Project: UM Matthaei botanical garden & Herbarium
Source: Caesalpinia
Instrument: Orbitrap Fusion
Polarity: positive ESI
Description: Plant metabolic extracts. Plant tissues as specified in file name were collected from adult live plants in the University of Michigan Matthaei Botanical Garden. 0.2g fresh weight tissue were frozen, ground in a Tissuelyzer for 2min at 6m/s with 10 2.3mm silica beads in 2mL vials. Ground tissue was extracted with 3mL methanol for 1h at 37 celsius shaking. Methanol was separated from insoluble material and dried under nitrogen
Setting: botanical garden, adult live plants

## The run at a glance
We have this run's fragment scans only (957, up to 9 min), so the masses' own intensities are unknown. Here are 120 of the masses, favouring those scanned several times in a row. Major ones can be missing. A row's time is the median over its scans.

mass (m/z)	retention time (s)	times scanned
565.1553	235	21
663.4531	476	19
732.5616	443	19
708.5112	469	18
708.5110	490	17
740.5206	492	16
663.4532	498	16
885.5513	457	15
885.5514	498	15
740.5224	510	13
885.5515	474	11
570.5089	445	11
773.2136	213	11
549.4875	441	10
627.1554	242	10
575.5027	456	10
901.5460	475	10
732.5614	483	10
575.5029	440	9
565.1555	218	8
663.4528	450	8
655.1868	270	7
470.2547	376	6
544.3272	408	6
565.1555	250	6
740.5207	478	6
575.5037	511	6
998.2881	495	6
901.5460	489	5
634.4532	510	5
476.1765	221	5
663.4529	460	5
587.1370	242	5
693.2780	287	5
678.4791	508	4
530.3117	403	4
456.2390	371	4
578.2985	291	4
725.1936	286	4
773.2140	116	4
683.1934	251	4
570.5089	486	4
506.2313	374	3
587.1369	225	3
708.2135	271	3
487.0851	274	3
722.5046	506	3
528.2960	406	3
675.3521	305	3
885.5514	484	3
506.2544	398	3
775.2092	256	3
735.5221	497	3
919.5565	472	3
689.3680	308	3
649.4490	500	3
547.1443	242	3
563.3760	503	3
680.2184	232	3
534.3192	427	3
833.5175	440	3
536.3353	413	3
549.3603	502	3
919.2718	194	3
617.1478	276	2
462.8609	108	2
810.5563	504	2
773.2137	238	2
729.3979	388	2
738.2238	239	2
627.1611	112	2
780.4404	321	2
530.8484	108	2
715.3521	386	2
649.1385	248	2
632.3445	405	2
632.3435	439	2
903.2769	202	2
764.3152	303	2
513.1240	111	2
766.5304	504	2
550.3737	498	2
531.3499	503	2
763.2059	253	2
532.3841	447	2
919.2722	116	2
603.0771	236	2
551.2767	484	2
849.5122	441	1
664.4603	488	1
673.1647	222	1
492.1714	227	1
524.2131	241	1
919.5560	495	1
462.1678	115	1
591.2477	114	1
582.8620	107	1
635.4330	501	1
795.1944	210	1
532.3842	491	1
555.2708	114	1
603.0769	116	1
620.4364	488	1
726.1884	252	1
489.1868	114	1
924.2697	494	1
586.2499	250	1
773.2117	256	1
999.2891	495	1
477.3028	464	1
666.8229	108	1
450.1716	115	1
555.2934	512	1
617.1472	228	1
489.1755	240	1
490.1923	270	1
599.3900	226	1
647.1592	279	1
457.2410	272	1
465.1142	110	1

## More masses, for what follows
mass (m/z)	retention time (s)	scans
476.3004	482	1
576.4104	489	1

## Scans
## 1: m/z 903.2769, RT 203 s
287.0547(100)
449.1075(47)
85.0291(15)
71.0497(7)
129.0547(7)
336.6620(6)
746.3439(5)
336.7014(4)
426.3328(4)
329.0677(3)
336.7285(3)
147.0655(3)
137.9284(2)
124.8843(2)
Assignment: C39H50O24, [M+H]+, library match (level 2). SMILES CC1OC(OCC2OC(Oc3c(-c4ccc(O)cc4)oc4cc(OC5OC(CO)C(O)C(O)C5OC5OC(C)C(O)C(O)C5O)cc(O)c4c3=O)C(O)C(O)C2O)C(O)C(O)C1O A positional isomer or stereoisomer could give the same spectrum.
Peak assignments:
  m/z 85.0291 C4H5O2+
  m/z 129.0547 C6H9O3+
  m/z 147.0655 C6H11O4+
  m/z 287.0547 C15H11O6+
  m/z 449.1075 C21H21O11+

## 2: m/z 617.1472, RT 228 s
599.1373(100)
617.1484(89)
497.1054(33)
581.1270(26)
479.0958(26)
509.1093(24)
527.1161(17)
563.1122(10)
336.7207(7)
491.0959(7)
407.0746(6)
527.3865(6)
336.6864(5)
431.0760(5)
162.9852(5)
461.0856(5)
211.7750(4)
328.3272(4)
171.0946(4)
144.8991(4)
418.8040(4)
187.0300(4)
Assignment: [M+Na]+ of C27H30O15, probably Vicenin 2, O=c1cc(-c2ccc(O)cc2)oc2c(C3OC(CO)C(O)C(O)C3O)c(O)c(C3OC(CO)C(O)C(O)C3O)c(O)c12. Estimated probability 0.82.
Ranked candidates for C27H30O15 [M+Na]+:
  82% Vicenin 2, O=c1cc(-c2ccc(O)cc2)oc2c(C3OC(CO)C(O)C(O)C3O)c(O)c(C3OC(CO)C(O)C(O)C3O)c(O)c12
  4% O=c1c(-c2ccc(O)cc2)coc2c(C3OC(CO)C(O)C(O)C3O)c(O)c(C3OC(CO)C(O)C(O)C3O)c(O)c12
  14% not listed
Peak assignments:
  m/z 407.0746 C20H16NaO8+
  m/z 431.0760 C24H15O8+
  m/z 461.0856 C25H17O9+
  m/z 497.1054 C23H22NaO11+
  m/z 509.1093 C26H21O11+
  m/z 599.1373 C27H28NaO14+ (H2O lost)
  m/z 617.1484 C27H30NaO15+ precursor

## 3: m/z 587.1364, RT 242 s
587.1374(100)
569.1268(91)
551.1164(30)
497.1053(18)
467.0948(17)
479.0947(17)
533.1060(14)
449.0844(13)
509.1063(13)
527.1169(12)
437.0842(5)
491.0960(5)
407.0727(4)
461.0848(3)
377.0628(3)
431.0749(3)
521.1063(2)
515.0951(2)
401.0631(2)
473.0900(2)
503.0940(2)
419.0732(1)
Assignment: [M+Na]+ of C26H28O14. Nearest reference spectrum Schaftoside, O=c1cc(-c2ccc(O)cc2)oc2c(C3OCC(O)C(O)C3O)c(O)c(C3OC(CO)C(O)C(O)C3O)c(O)c12; the fit is partial, so an isomer is as likely. Alternative with the same formula: Isoschaftoside (O=c1cc(-c2ccc(O)cc2)oc2c(C3OC(CO)C(O)C(O)C3O)c(O)c(C3OCC(O)C(O)C3O)c(O)c12).
Peak assignments:
  m/z 377.0628 C19H14NaO7+
  m/z 407.0727 C20H16NaO8+
  m/z 419.0732 C21H16NaO8+
  m/z 431.0749 C24H15O8+
  m/z 437.0842 C21H18NaO9+
  m/z 449.0844 C22H18NaO9+
  m/z 467.0948 C22H20NaO10+
  m/z 479.0947 C23H20NaO10+
  m/z 497.1053 C23H22NaO11+ (C3H6O3 lost)
  m/z 527.1169 C24H24NaO12+ (C2H4O2 lost)
  m/z 569.1268 C26H26NaO13+ (H2O lost)
  m/z 587.1374 C26H28NaO14+ precursor

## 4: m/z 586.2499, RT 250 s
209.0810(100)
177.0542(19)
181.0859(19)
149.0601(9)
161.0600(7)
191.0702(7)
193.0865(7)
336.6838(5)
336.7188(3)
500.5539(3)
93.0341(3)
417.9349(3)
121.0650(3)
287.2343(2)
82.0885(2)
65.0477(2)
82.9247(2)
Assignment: [M+NH4]+ of C27H36O13; a weak lead is Citrusin B, COc1cc(C(O)C(CO)Oc2c(OC)cc(C=CCO)cc2OC)ccc1OC1OC(CO)C(O)C(O)C1O or something close to it. Estimated probability 0.52.
Ranked candidates for C27H36O13 [M+NH4]+:
  30% Citrusin B, COc1cc(C(O)C(CO)Oc2c(OC)cc(C=CCO)cc2OC)ccc1OC1OC(CO)C(O)C(O)C1O
  11% Guaiacylglycerol beta-sinapyl ether 7-O-glucoside, COc1cc(C(OC2OC(CO)C(O)C(O)C2O)C(CO)Oc2c(OC)cc(C=CCO)cc2OC)ccc1O
  3% COc1cc(C(O)C(CO)Oc2c(OC)cc(C=CCOC3OC(CO)C(O)C(O)C3O)cc2OC)ccc1O
  56% not listed
Peak assignments:
  m/z 149.0601 C9H9O2+
  m/z 161.0600 C10H9O2+
  m/z 177.0542 C10H9O3+
  m/z 181.0859 C10H13O3+
  m/z 191.0702 C11H11O3+
  m/z 193.0865 C11H13O3+
  m/z 209.0810 C11H13O4+

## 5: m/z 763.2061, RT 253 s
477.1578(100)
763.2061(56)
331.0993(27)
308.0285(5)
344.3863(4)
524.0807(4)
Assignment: Clitorin, CC1OC(OCC2OC(Oc3c(-c4ccc(O)cc4)oc4cc(O)cc(O)c4c3=O)C(OC3OC(C)C(O)C(O)C3O)C(O)C2O)C(O)C(O)C1O or a close isomer (C33H40O19, [M+Na]+). Estimated probability 0.97.
Ranked candidates for C33H40O19 [M+Na]+:
  22% Clitorin, CC1OC(OCC2OC(Oc3c(-c4ccc(O)cc4)oc4cc(O)cc(O)c4c3=O)C(OC3OC(C)C(O)C(O)C3O)C(O)C2O)C(O)C(O)C1O
  9% CC1OC(OCC2OC(Oc3c(-c4ccc(O)cc4)oc4cc(O)cc(O)c4c3=O)C(O)C(OC3OC(C)C(O)C(O)C3O)C2O)C(O)C(O)C1O
  69% not listed
Peak assignments:
  m/z 331.0993 C12H20NaO9+
  m/z 477.1578 C18H30NaO13+
  m/z 763.2061 C33H40NaO19+ precursor

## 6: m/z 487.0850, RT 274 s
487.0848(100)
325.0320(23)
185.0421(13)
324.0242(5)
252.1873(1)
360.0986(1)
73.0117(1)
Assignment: [M+Na]+ of C21H20O12; a weak lead is Hyperoside, O=c1c(OC2OC(CO)C(O)C(O)C2O)c(-c2ccc(O)c(O)c2)oc2cc(O)cc(O)c12 or something close to it. Estimated probability 0.65.
Peak assignments:
  m/z 185.0421 C6H10NaO5+
  m/z 324.0242 C15H9NaO7+•
  m/z 325.0320 C15H10NaO7+
  m/z 487.0848 C21H20NaO12+ precursor

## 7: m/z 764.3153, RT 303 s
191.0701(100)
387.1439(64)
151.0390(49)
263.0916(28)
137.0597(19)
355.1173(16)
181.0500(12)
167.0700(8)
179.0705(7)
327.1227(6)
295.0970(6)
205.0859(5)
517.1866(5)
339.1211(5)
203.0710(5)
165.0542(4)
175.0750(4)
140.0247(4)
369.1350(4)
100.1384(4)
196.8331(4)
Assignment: [M+NH4]+ of C37H46O16; a weak lead is COc1cc(C2OC(c3cc(OC)c(OC(CO)C(O)c4ccc(OC5OC(CO)C(O)C(O)C5O)c(OC)c4)c(OC)c3)C3COCC23)ccc1O or something close to it. Estimated probability 0.52.
Peak assignments:
  m/z 137.0597 C8H9O2+
  m/z 151.0390 C8H7O3+
  m/z 165.0542 C9H9O3+
  m/z 167.0700 C9H11O3+
  m/z 175.0750 C11H11O2+
  m/z 179.0705 C10H11O3+
  m/z 181.0500 C9H9O4+
  m/z 191.0701 C11H11O3+
  m/z 203.0710 C12H11O3+
  m/z 205.0859 C12H13O3+
  m/z 263.0916 C14H15O5+
  m/z 295.0970 C18H15O4+
  m/z 327.1227 C19H19O5+
  m/z 355.1173 C20H19O6+
  m/z 369.1350 C21H21O6+
  m/z 387.1439 C21H23O7+

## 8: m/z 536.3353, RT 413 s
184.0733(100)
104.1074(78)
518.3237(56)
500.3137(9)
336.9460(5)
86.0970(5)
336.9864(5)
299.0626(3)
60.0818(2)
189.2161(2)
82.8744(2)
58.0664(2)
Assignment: A weak lead: LPC 18:2;O, C26H50NO8P, [M+H]+. Estimated probability 0.94.
Peak assignments:
  m/z 86.0970 C5H12N+
  m/z 104.1074 C5H14NO+
  m/z 184.0733 C5H15NO4P+
  m/z 500.3137 C26H47NO6P+ (2 H2O lost)
  m/z 518.3237 C26H49NO7P+ (H2O lost)

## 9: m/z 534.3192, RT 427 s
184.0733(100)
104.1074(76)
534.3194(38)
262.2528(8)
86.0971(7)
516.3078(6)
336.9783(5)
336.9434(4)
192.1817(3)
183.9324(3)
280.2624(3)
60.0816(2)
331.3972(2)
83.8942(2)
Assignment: Likely the lipid PC 18:2 (C26H48NO8P, [M+H]+). Estimated probability 0.88.
Peak assignments:
  m/z 86.0971 C5H12N+
  m/z 104.1074 C5H14NO+
  m/z 184.0733 C5H15NO4P+
  m/z 262.2528 C18H32N+
  m/z 516.3078 C26H47NO7P+ (H2O lost)
  m/z 534.3194 C26H49NO8P+ precursor

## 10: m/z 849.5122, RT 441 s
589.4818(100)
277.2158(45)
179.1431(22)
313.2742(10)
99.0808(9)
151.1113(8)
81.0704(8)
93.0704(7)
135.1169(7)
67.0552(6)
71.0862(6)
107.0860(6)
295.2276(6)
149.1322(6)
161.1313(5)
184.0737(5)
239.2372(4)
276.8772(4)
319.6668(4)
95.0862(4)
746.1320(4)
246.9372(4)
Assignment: Likely the lipid PI 34:3;O (C43H77O14P, [M+H]+). Estimated probability 0.74.
Peak assignments:
  m/z 67.0552 C5H7+
  m/z 71.0862 C5H11+
  m/z 81.0704 C6H9+
  m/z 93.0704 C7H9+
  m/z 95.0862 C7H11+
  m/z 99.0808 C6H11O+
  m/z 107.0860 C8H11+
  m/z 135.1169 C10H15+
  m/z 149.1322 C11H17+
  m/z 151.1113 C10H15O+
  m/z 179.1431 C12H19O+
  m/z 239.2372 C16H31O+
  m/z 277.2158 C18H29O2+
  m/z 295.2276 C18H31O3+
  m/z 313.2742 C19H37O3+
  m/z 589.4818 C37H65O5+

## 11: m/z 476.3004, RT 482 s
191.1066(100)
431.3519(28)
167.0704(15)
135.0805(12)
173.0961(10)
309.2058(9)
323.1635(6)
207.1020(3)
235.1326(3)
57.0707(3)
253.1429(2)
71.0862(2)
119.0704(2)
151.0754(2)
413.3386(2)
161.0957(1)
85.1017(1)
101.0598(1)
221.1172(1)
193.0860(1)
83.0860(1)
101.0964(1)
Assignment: [M+NH4]+ of C27H38O6, probably CCCCOCCOCC(O)COc1ccc(C(C)(C)c2ccc(OCC3CO3)cc2)cc1. Estimated probability 0.75. Class: Benzene and substituted derivatives.
Ranked candidates for C27H38O6 [M+NH4]+:
  75% CCCCOCCOCC(O)COc1ccc(C(C)(C)c2ccc(OCC3CO3)cc2)cc1
  25% not listed
Peak assignments:
  m/z 135.0805 C9H11O+
  m/z 167.0704 C9H11O3+
  m/z 173.0961 C12H13O+
  m/z 191.1066 C12H15O2+ (piece *C(C)(C)c1ccc(OCC2CO2)cc1)
  m/z 309.2058 C18H29O4+ (piece *C(C)(C)c1ccc(OCC(O)COCCOCCCC)cc1)

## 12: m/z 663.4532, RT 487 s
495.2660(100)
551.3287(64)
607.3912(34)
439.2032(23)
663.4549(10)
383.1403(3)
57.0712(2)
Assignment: Putatively Tris(2,4-di-tert-butylphenyl)phosphate (C42H63O4P, [M+H]+): CC(C)(C)c1ccc(OP(=O)(Oc2ccc(C(C)(C)C)cc2C(C)(C)C)Oc2ccc(C(C)(C)C)cc2C(C)(C)C)c(C(C)(C)C)c1.
Peak assignments:
  m/z 383.1403 C22H24O4P+
  m/z 439.2032 C26H32O4P+
  m/z 495.2660 C30H40O4P+
  m/z 551.3287 C34H48O4P+
  m/z 607.3912 C38H56O4P+ (C4H8 lost)
  m/z 663.4549 C42H64O4P+ precursor

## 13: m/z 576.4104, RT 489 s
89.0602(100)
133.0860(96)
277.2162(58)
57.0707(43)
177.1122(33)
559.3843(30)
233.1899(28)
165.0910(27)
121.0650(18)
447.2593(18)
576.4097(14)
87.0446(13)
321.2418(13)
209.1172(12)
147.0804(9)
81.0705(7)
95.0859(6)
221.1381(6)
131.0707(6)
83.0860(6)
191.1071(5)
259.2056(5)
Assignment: [M+NH4]+ of C30H54O9; best candidate, uncertain: Anapoe-X-114, CC(C)(C)CC(C)(C)c1ccc(OCCOCCOCCOCCOCCOCCOCCOCCO)cc1. Estimated probability 0.54.
Ranked candidates for C30H54O9 [M+NH4]+:
  54% Anapoe-X-114, CC(C)(C)CC(C)(C)c1ccc(OCCOCCOCCOCCOCCOCCOCCOCCO)cc1
  11% CCCCCCCCc1ccc(OCCOCCOCCOCCOCCOCCOCCOCCO)cc1
  35% not listed
Peak assignments:
  m/z 57.0707 C4H9+
  m/z 81.0705 C6H9+
  m/z 83.0860 C6H11+
  m/z 87.0446 C4H7O2+
  m/z 89.0602 C4H9O2+
  m/z 95.0859 C7H11+
  m/z 121.0650 C8H9O+
  m/z 131.0707 C6H11O3+
  m/z 133.0860 C6H13O3+
  m/z 147.0804 C10H11O+
  m/z 165.0910 C10H13O2+
  m/z 177.1122 C8H17O4+
  m/z 191.1071 C12H15O2+
  m/z 209.1172 C12H17O3+
  m/z 221.1381 C10H21O5+
  m/z 233.1899 C16H25O+
  m/z 259.2056 C18H27O+
  m/z 277.2162 C18H29O2+
  m/z 447.2593 C22H39O9+
  m/z 559.3843 C30H55O9+ (NH3 lost)
  m/z 576.4097 C30H58NO9+ precursor

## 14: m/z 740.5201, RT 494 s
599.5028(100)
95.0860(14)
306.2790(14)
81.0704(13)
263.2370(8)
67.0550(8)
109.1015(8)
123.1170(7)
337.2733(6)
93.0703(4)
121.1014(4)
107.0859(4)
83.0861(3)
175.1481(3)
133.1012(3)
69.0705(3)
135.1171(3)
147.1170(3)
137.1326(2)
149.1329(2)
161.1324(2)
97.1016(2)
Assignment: phosphatidylethanolamine; PE 36:4; C41H74NO8P; [M+H]+. Only the total of carbons and double bonds is known.
Peak assignments:
  m/z 67.0550 C5H7+
  m/z 81.0704 C6H9+
  m/z 93.0703 C7H9+
  m/z 95.0860 C7H11+
  m/z 109.1015 C8H13+
  m/z 121.1014 C9H13+
  m/z 123.1170 C9H15+
  m/z 263.2370 C18H31O+
  m/z 306.2790 C20H36NO+
  m/z 337.2733 C21H37O3+
  m/z 599.5028 C39H67O4+

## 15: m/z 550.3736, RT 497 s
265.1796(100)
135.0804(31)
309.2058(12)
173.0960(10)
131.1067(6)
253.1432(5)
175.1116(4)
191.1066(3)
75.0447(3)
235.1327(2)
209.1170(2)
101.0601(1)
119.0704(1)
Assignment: [M+NH4]+ of C31H48O7; best candidate, uncertain: CCCCOCCOCC(O)COc1ccc(C(C)(C)c2ccc(OCC(O)COCCCC)cc2)cc1. Estimated probability 0.65.
Ranked candidates for C31H48O7 [M+NH4]+:
  65% CCCCOCCOCC(O)COc1ccc(C(C)(C)c2ccc(OCC(O)COCCCC)cc2)cc1
  3% CC(C)COCCOCC(O)COc1ccc(C(C)(C)c2ccc(OCC(O)COCC(C)C)cc2)cc1 (in silico)
  32% not listed
Peak assignments:
  m/z 131.1067 C7H15O2+
  m/z 135.0804 C9H11O+
  m/z 173.0960 C12H13O+
  m/z 253.1432 C14H21O4+
  m/z 265.1796 C16H25O3+
  m/z 309.2058 C18H29O4+

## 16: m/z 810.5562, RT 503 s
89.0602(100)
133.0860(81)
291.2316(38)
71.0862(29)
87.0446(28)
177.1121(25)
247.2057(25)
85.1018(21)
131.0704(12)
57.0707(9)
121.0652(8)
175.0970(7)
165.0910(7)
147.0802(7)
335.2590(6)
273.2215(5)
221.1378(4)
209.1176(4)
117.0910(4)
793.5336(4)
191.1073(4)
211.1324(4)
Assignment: [M+NH4]+ of C41H76O14; a weak lead is CCCCCCCCCc1ccc(OCCOCCOCCOCCOCCOCCOCCOCCOCCOCCOCCOCCOCCO)cc1 or something close to it. Estimated probability 0.52.
Ranked candidates for C41H76O14 [M+NH4]+:
  23% CCCCCCCCCc1ccc(OCCOCCOCCOCCOCCOCCOCCOCCOCCOCCOCCOCCOCCO)cc1
  5% CCCCCCC(C)(C)c1ccc(OCCOCCOCCOCCOCCOCCOCCOCCOCCOCCOCCOCCOCCO)cc1
  5% CCC(C)CCC(CC)c1ccc(OCCOCCOCCOCCOCCOCCOCCOCCOCCOCCOCCOCCOCCO)cc1
  3% CCCCCC(C)(CC)c1ccc(OCCOCCOCCOCCOCCOCCOCCOCCOCCOCCOCCOCCOCCO)cc1
  64% not listed
Peak assignments:
  m/z 57.0707 C4H9+
  m/z 71.0862 C5H11+
  m/z 85.1018 C6H13+
  m/z 87.0446 C4H7O2+
  m/z 89.0602 C4H9O2+
  m/z 117.0910 C6H13O2+
  m/z 121.0652 C8H9O+
  m/z 131.0704 C6H11O3+
  m/z 133.0860 C6H13O3+
  m/z 147.0802 C10H11O+
  m/z 165.0910 C10H13O2+
  m/z 175.0970 C8H15O4+
  m/z 177.1121 C8H17O4+
  m/z 209.1176 C12H17O3+
  m/z 221.1378 C10H21O5+
  m/z 247.2057 C17H27O+
  m/z 273.2215 C19H29O+
  m/z 291.2316 C19H31O2+
  m/z 335.2590 C21H35O3+

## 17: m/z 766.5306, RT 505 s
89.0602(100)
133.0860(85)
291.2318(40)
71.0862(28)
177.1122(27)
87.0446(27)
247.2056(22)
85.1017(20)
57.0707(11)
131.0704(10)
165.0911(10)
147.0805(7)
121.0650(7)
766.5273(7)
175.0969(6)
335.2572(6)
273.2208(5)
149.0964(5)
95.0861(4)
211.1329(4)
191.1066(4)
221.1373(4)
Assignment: [M+NH4]+ of C39H72O13; a weak lead is CCCCCCCCCc1ccc(OCCOCCOCCOCCOCCOCCOCCOCCOCCOCCOCCOCCO)cc1 or something close to it. Estimated probability 0.52.
Ranked candidates for C39H72O13 [M+NH4]+:
  33% CCCCCCCCCc1ccc(OCCOCCOCCOCCOCCOCCOCCOCCOCCOCCOCCOCCO)cc1
  4% CCCCCCC(C)(C)c1ccc(OCCOCCOCCOCCOCCOCCOCCOCCOCCOCCOCCOCCO)cc1
  63% not listed
Peak assignments:
  m/z 57.0707 C4H9+
  m/z 71.0862 C5H11+
  m/z 85.1017 C6H13+
  m/z 87.0446 C4H7O2+
  m/z 89.0602 C4H9O2+
  m/z 121.0650 C8H9O+
  m/z 131.0704 C6H11O3+
  m/z 133.0860 C6H13O3+
  m/z 147.0805 C10H11O+
  m/z 149.0964 C10H13O+
  m/z 165.0911 C10H13O2+
  m/z 175.0969 C8H15O4+
  m/z 177.1122 C8H17O4+
  m/z 247.2056 C17H27O+
  m/z 273.2208 C19H29O+
  m/z 291.2318 C19H31O2+
  m/z 335.2572 C21H35O3+
  m/z 766.5273 C39H76NO13+ precursor

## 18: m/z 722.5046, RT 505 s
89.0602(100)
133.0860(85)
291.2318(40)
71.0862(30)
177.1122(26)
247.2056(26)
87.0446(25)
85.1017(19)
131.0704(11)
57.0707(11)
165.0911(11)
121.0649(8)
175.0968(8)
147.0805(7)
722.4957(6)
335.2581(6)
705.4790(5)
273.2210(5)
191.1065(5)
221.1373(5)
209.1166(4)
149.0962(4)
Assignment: [M+NH4]+ of C37H68O12; a weak lead is CCCCCCCCCc1ccc(OCCOCCOCCOCCOCCOCCOCCOCCOCCOCCOCCO)cc1 or something close to it. Estimated probability 0.52.
Ranked candidates for C37H68O12 [M+NH4]+:
  37% CCCCCCCCCc1ccc(OCCOCCOCCOCCOCCOCCOCCOCCOCCOCCOCCO)cc1
  11% CCCCCCC(C)(C)c1ccc(OCCOCCOCCOCCOCCOCCOCCOCCOCCOCCOCCO)cc1
  6% CCC(C)CCC(CC)c1ccc(OCCOCCOCCOCCOCCOCCOCCOCCOCCOCCOCCO)cc1
  46% not listed
Peak assignments:
  m/z 57.0707 C4H9+
  m/z 71.0862 C5H11+
  m/z 85.1017 C6H13+
  m/z 87.0446 C4H7O2+
  m/z 89.0602 C4H9O2+
  m/z 121.0649 C8H9O+
  m/z 131.0704 C6H11O3+
  m/z 133.0860 C6H13O3+
  m/z 147.0805 C10H11O+
  m/z 165.0911 C10H13O2+
  m/z 175.0968 C8H15O4+
  m/z 177.1122 C8H17O4+
  m/z 191.1065 C12H15O2+
  m/z 247.2056 C17H27O+
  m/z 273.2210 C19H29O+
  m/z 291.2318 C19H31O2+
  m/z 335.2581 C21H35O3+
  m/z 705.4790 C37H69O12+ (NH3 lost)

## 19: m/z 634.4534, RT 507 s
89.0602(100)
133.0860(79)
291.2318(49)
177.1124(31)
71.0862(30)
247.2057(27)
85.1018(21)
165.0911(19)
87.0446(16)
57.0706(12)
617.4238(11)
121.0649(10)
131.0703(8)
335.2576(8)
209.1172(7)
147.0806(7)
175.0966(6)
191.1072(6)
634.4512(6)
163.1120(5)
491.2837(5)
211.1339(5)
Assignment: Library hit: Nonoxynol-9; C33H60O10; [M+NH4]+; CCCCCCCCCc1ccc(OCCOCCOCCOCCOCCOCCOCCOCCOCCO)cc1.
Peak assignments:
  m/z 57.0706 C4H9+ (piece *CCCC)
  m/z 71.0862 C5H11+ (piece *CCCCC)
  m/z 85.1018 C6H13+ (piece *CCCCCC)
  m/z 87.0446 C4H7O2+
  m/z 89.0602 C4H9O2+ (piece *CCOCCO)
  m/z 121.0649 C8H9O+
  m/z 131.0703 C6H11O3+
  m/z 133.0860 C6H13O3+ (piece *CCOCCOCCO)
  m/z 147.0806 C10H11O+
  m/z 163.1120 C11H15O+
  m/z 165.0911 C10H13O2+
  m/z 175.0966 C8H15O4+
  m/z 177.1124 C8H17O4+ (piece *CCOCCOCCOCCO)
  m/z 191.1072 C12H15O2+
  m/z 209.1172 C12H17O3+
  m/z 211.1339 C12H19O3+
  m/z 247.2057 C17H27O+ (piece *CCOc1ccc(CCCCCCCCC)cc1)
  m/z 291.2318 C19H31O2+ (piece *CCOCCOc1ccc(CCCCCCCCC)cc1)
  m/z 335.2576 C21H35O3+ (piece *CCOCCOCCOc1ccc(CCCCCCCCC)cc1)
  m/z 491.2837 C24H43O10+ (piece *c1ccc(OCCOCCOCCOCCOCCOCCOCCOCCOCCO)cc1)
  m/z 617.4238 C33H61O10+ (NH3 lost)
  m/z 634.4512 C33H64NO10+ precursor

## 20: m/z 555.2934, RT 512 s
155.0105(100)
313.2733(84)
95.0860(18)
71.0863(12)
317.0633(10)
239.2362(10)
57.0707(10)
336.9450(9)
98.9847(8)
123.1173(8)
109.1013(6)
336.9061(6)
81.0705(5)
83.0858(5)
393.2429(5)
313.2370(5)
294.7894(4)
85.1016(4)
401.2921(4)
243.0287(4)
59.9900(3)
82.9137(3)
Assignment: Lipid LPI 16:0 (C25H49O12P, [M+H-H2O]+); chains and positions are not fixed. Estimated probability 0.90.
Peak assignments:
  m/z 57.0707 C4H9+
  m/z 71.0863 C5H11+
  m/z 81.0705 C6H9+
  m/z 83.0858 C6H11+
  m/z 95.0860 C7H11+
  m/z 98.9847 H4O4P+
  m/z 109.1013 C8H13+
  m/z 123.1173 C9H15+
  m/z 155.0105 C3H8O5P+
  m/z 239.2362 C16H31O+
  m/z 313.2370 C18H33O4+
  m/z 313.2733 C19H37O3+
  m/z 317.0633 C9H18O10P+

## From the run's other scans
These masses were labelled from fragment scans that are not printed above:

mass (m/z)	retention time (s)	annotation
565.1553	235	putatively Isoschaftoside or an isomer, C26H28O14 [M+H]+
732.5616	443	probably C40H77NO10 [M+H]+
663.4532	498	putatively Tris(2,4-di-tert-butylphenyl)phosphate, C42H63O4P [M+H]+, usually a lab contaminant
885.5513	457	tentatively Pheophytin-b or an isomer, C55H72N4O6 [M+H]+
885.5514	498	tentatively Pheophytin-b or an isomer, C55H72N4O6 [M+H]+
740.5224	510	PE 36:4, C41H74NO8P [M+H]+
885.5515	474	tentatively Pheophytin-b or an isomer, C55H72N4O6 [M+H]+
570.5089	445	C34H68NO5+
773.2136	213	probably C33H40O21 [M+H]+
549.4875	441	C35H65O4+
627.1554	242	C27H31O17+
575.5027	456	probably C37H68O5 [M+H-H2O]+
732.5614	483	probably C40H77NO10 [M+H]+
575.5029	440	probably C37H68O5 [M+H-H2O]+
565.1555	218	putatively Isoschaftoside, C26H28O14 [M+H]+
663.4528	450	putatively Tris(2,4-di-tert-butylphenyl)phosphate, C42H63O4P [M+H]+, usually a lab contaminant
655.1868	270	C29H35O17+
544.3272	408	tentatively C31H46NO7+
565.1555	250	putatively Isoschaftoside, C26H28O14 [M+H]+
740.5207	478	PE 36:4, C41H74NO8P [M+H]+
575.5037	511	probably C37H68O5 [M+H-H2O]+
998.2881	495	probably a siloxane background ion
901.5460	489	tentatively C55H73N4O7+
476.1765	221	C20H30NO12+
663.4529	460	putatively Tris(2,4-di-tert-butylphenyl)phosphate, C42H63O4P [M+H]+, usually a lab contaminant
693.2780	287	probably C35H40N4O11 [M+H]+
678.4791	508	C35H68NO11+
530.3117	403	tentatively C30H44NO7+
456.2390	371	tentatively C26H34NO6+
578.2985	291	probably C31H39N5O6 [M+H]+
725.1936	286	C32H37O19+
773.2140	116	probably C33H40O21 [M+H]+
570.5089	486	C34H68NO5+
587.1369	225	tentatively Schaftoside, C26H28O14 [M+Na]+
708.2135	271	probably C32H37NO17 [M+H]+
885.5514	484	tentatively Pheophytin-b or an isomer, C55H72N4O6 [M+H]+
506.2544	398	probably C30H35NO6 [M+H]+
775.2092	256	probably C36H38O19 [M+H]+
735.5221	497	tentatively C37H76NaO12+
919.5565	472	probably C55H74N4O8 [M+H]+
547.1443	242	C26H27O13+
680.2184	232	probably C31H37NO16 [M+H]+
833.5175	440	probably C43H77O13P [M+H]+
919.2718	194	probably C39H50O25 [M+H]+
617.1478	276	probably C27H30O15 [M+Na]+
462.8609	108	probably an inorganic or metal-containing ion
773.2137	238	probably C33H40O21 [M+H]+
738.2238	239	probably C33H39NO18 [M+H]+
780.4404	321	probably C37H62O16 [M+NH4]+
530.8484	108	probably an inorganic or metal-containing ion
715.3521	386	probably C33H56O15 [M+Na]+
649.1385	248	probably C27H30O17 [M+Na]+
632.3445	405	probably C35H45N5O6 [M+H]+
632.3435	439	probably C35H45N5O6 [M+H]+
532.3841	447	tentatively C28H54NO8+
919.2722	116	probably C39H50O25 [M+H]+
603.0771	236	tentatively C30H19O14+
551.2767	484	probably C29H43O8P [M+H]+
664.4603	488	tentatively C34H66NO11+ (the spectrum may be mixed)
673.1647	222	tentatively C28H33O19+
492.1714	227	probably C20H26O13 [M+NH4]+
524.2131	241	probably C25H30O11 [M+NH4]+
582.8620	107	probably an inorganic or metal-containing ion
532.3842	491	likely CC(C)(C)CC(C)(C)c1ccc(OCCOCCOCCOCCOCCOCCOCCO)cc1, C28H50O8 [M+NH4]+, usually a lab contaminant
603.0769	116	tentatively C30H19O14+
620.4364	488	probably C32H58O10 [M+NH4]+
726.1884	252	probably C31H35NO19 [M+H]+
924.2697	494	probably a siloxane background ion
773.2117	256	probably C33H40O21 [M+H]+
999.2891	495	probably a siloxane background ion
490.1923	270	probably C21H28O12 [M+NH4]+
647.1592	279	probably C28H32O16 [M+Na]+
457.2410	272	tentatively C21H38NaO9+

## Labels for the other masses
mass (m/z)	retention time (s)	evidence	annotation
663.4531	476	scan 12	putatively Tris(2,4-di-tert-butylphenyl)phosphate, C42H63O4P [M+H]+, usually a lab contaminant
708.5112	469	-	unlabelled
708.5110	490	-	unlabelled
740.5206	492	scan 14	PE 36:4, C41H74NO8P [M+H]+
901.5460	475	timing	probably [M+H-H2O]+ of the molecule that gives 919.5565 (C55H74N4O8)
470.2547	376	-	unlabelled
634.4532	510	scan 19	putatively Nonoxynol-9, C33H60O10 [M+NH4]+, usually a lab contaminant
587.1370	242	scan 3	tentatively Schaftoside or an isomer, C26H28O14 [M+Na]+
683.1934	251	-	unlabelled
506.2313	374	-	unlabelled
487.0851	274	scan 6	tentatively Hyperoside or an isomer, C21H20O12 [M+Na]+
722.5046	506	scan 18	tentatively CCCCCCCCCc1ccc(OCCOCCOCCOCCOCCOCCOCCOCCOCCOCCOCCO)cc1 or an isomer, C37H68O12 [M+NH4]+, usually a lab contaminant
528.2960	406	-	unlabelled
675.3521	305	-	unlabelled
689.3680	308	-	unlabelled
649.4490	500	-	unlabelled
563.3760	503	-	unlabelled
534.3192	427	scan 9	likely PC 18:2, C26H48NO8P [M+H]+
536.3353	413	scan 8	tentatively LPC 18:2;O, C26H50NO8P [M+H]+
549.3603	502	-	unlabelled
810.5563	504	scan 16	tentatively CCCCCCCCCc1ccc(OCCOCCOCCOCCOCCOCCOCCOCCOCCOCCOCCOCCOCCO)cc1 or an isomer, C41H76O14 [M+NH4]+, usually a lab contaminant
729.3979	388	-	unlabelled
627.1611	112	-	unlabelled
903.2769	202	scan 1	putatively CC1OC(OCC2OC(Oc3c(-c4ccc(O)cc4)oc4cc(OC5OC(CO)C(O)C(O)C5OC5OC(C)C(O)C(O)C5O)cc(O)c4c3=O)C(O)C(O)C2O)C(O)C(O)C1O or an isomer, C39H50O24 [M+H]+
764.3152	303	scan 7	tentatively COc1cc(C2OC(c3cc(OC)c(OC(CO)C(O)c4ccc(OC5OC(CO)C(O)C(O)C5O)c(OC)c4)c(OC)c3)C3COCC23)ccc1O or an isomer, C37H46O16 [M+NH4]+
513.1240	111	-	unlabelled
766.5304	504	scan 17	tentatively CCCCCCCCCc1ccc(OCCOCCOCCOCCOCCOCCOCCOCCOCCOCCOCCOCCO)cc1 or an isomer, C39H72O13 [M+NH4]+, usually a lab contaminant
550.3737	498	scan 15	tentatively CCCCOCCOCC(O)COc1ccc(C(C)(C)c2ccc(OCC(O)COCCCC)cc2)cc1, C31H48O7 [M+NH4]+, usually a lab contaminant
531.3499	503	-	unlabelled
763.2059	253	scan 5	Clitorin or an isomer, C33H40O19 [M+Na]+
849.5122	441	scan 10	likely PI 34:3;O, C43H77O14P [M+H]+
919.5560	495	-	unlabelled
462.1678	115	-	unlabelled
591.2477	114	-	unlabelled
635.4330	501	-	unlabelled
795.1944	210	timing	probably [M+Na]+ of the molecule that gives 773.2136 (C33H40O21)
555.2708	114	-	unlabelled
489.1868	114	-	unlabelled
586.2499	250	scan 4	tentatively Citrusin B or an isomer, C27H36O13 [M+NH4]+
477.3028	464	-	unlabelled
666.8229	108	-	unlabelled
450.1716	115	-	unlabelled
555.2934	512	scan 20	LPI 16:0, C25H49O12P [M+H-H2O]+
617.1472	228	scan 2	likely Vicenin 2, C27H30O15 [M+Na]+
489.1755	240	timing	probably [M+H-H2O]+ of the molecule that gives 524.2131 (C25H30O11)
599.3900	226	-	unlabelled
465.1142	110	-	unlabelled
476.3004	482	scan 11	likely CCCCOCCOCC(O)COc1ccc(C(C)(C)c2ccc(OCC3CO3)cc2)cc1, C27H38O6 [M+NH4]+, usually a lab contaminant
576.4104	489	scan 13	tentatively Anapoe-X-114, C30H54O9 [M+NH4]+, usually a lab contaminant

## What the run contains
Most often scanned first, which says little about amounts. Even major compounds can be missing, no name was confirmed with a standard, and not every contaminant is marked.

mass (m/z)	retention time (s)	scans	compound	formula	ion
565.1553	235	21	putatively Isoschaftoside or an isomer	C26H28O14	[M+H]+
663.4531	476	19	putatively Tris(2,4-di-tert-butylphenyl)phosphate, usually a lab contaminant	C42H63O4P	[M+H]+
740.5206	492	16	PE 36:4	C41H74NO8P	[M+H]+
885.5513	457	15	tentatively Pheophytin-b or an isomer	C55H72N4O6	[M+H]+
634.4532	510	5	putatively Nonoxynol-9, usually a lab contaminant	C33H60O10	[M+NH4]+
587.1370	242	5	tentatively Schaftoside or an isomer	C26H28O14	[M+Na]+
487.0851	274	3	tentatively Hyperoside or an isomer	C21H20O12	[M+Na]+
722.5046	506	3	tentatively CCCCCCCCCc1ccc(OCCOCCOCCOCCOCCOCCOCCOCCOCCOCCOCCO)cc1 or an isomer, usually a lab contaminant	C37H68O12	[M+NH4]+
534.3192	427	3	likely PC 18:2	C26H48NO8P	[M+H]+
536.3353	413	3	tentatively LPC 18:2;O	C26H50NO8P	[M+H]+
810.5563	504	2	tentatively CCCCCCCCCc1ccc(OCCOCCOCCOCCOCCOCCOCCOCCOCCOCCOCCOCCOCCO)cc1 or an isomer, usually a lab contaminant	C41H76O14	[M+NH4]+
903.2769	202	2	putatively CC1OC(OCC2OC(Oc3c(-c4ccc(O)cc4)oc4cc(OC5OC(CO)C(O)C(O)C5OC5OC(C)C(O)C(O)C5O)cc(O)c4c3=O)C(O)C(O)C2O)C(O)C(O)C1O or an isomer	C39H50O24	[M+H]+
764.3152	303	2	tentatively COc1cc(C2OC(c3cc(OC)c(OC(CO)C(O)c4ccc(OC5OC(CO)C(O)C(O)C5O)c(OC)c4)c(OC)c3)C3COCC23)ccc1O or an isomer	C37H46O16	[M+NH4]+
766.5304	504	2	tentatively CCCCCCCCCc1ccc(OCCOCCOCCOCCOCCOCCOCCOCCOCCOCCOCCOCCO)cc1 or an isomer, usually a lab contaminant	C39H72O13	[M+NH4]+
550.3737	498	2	tentatively CCCCOCCOCC(O)COc1ccc(C(C)(C)c2ccc(OCC(O)COCCCC)cc2)cc1, usually a lab contaminant	C31H48O7	[M+NH4]+
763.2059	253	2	Clitorin or an isomer	C33H40O19	[M+Na]+
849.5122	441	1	likely PI 34:3;O	C43H77O14P	[M+H]+
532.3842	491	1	likely CC(C)(C)CC(C)(C)c1ccc(OCCOCCOCCOCCOCCOCCOCCO)cc1, usually a lab contaminant	C28H50O8	[M+NH4]+
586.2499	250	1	tentatively Citrusin B or an isomer	C27H36O13	[M+NH4]+
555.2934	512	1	LPI 16:0	C25H49O12P	[M+H-H2O]+
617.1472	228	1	likely Vicenin 2	C27H30O15	[M+Na]+
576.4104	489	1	tentatively Anapoe-X-114, usually a lab contaminant	C30H54O9	[M+NH4]+
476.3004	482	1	likely CCCCOCCOCC(O)COc1ccc(C(C)(C)c2ccc(OCC3CO3)cc2)cc1, usually a lab contaminant	C27H38O6	[M+NH4]+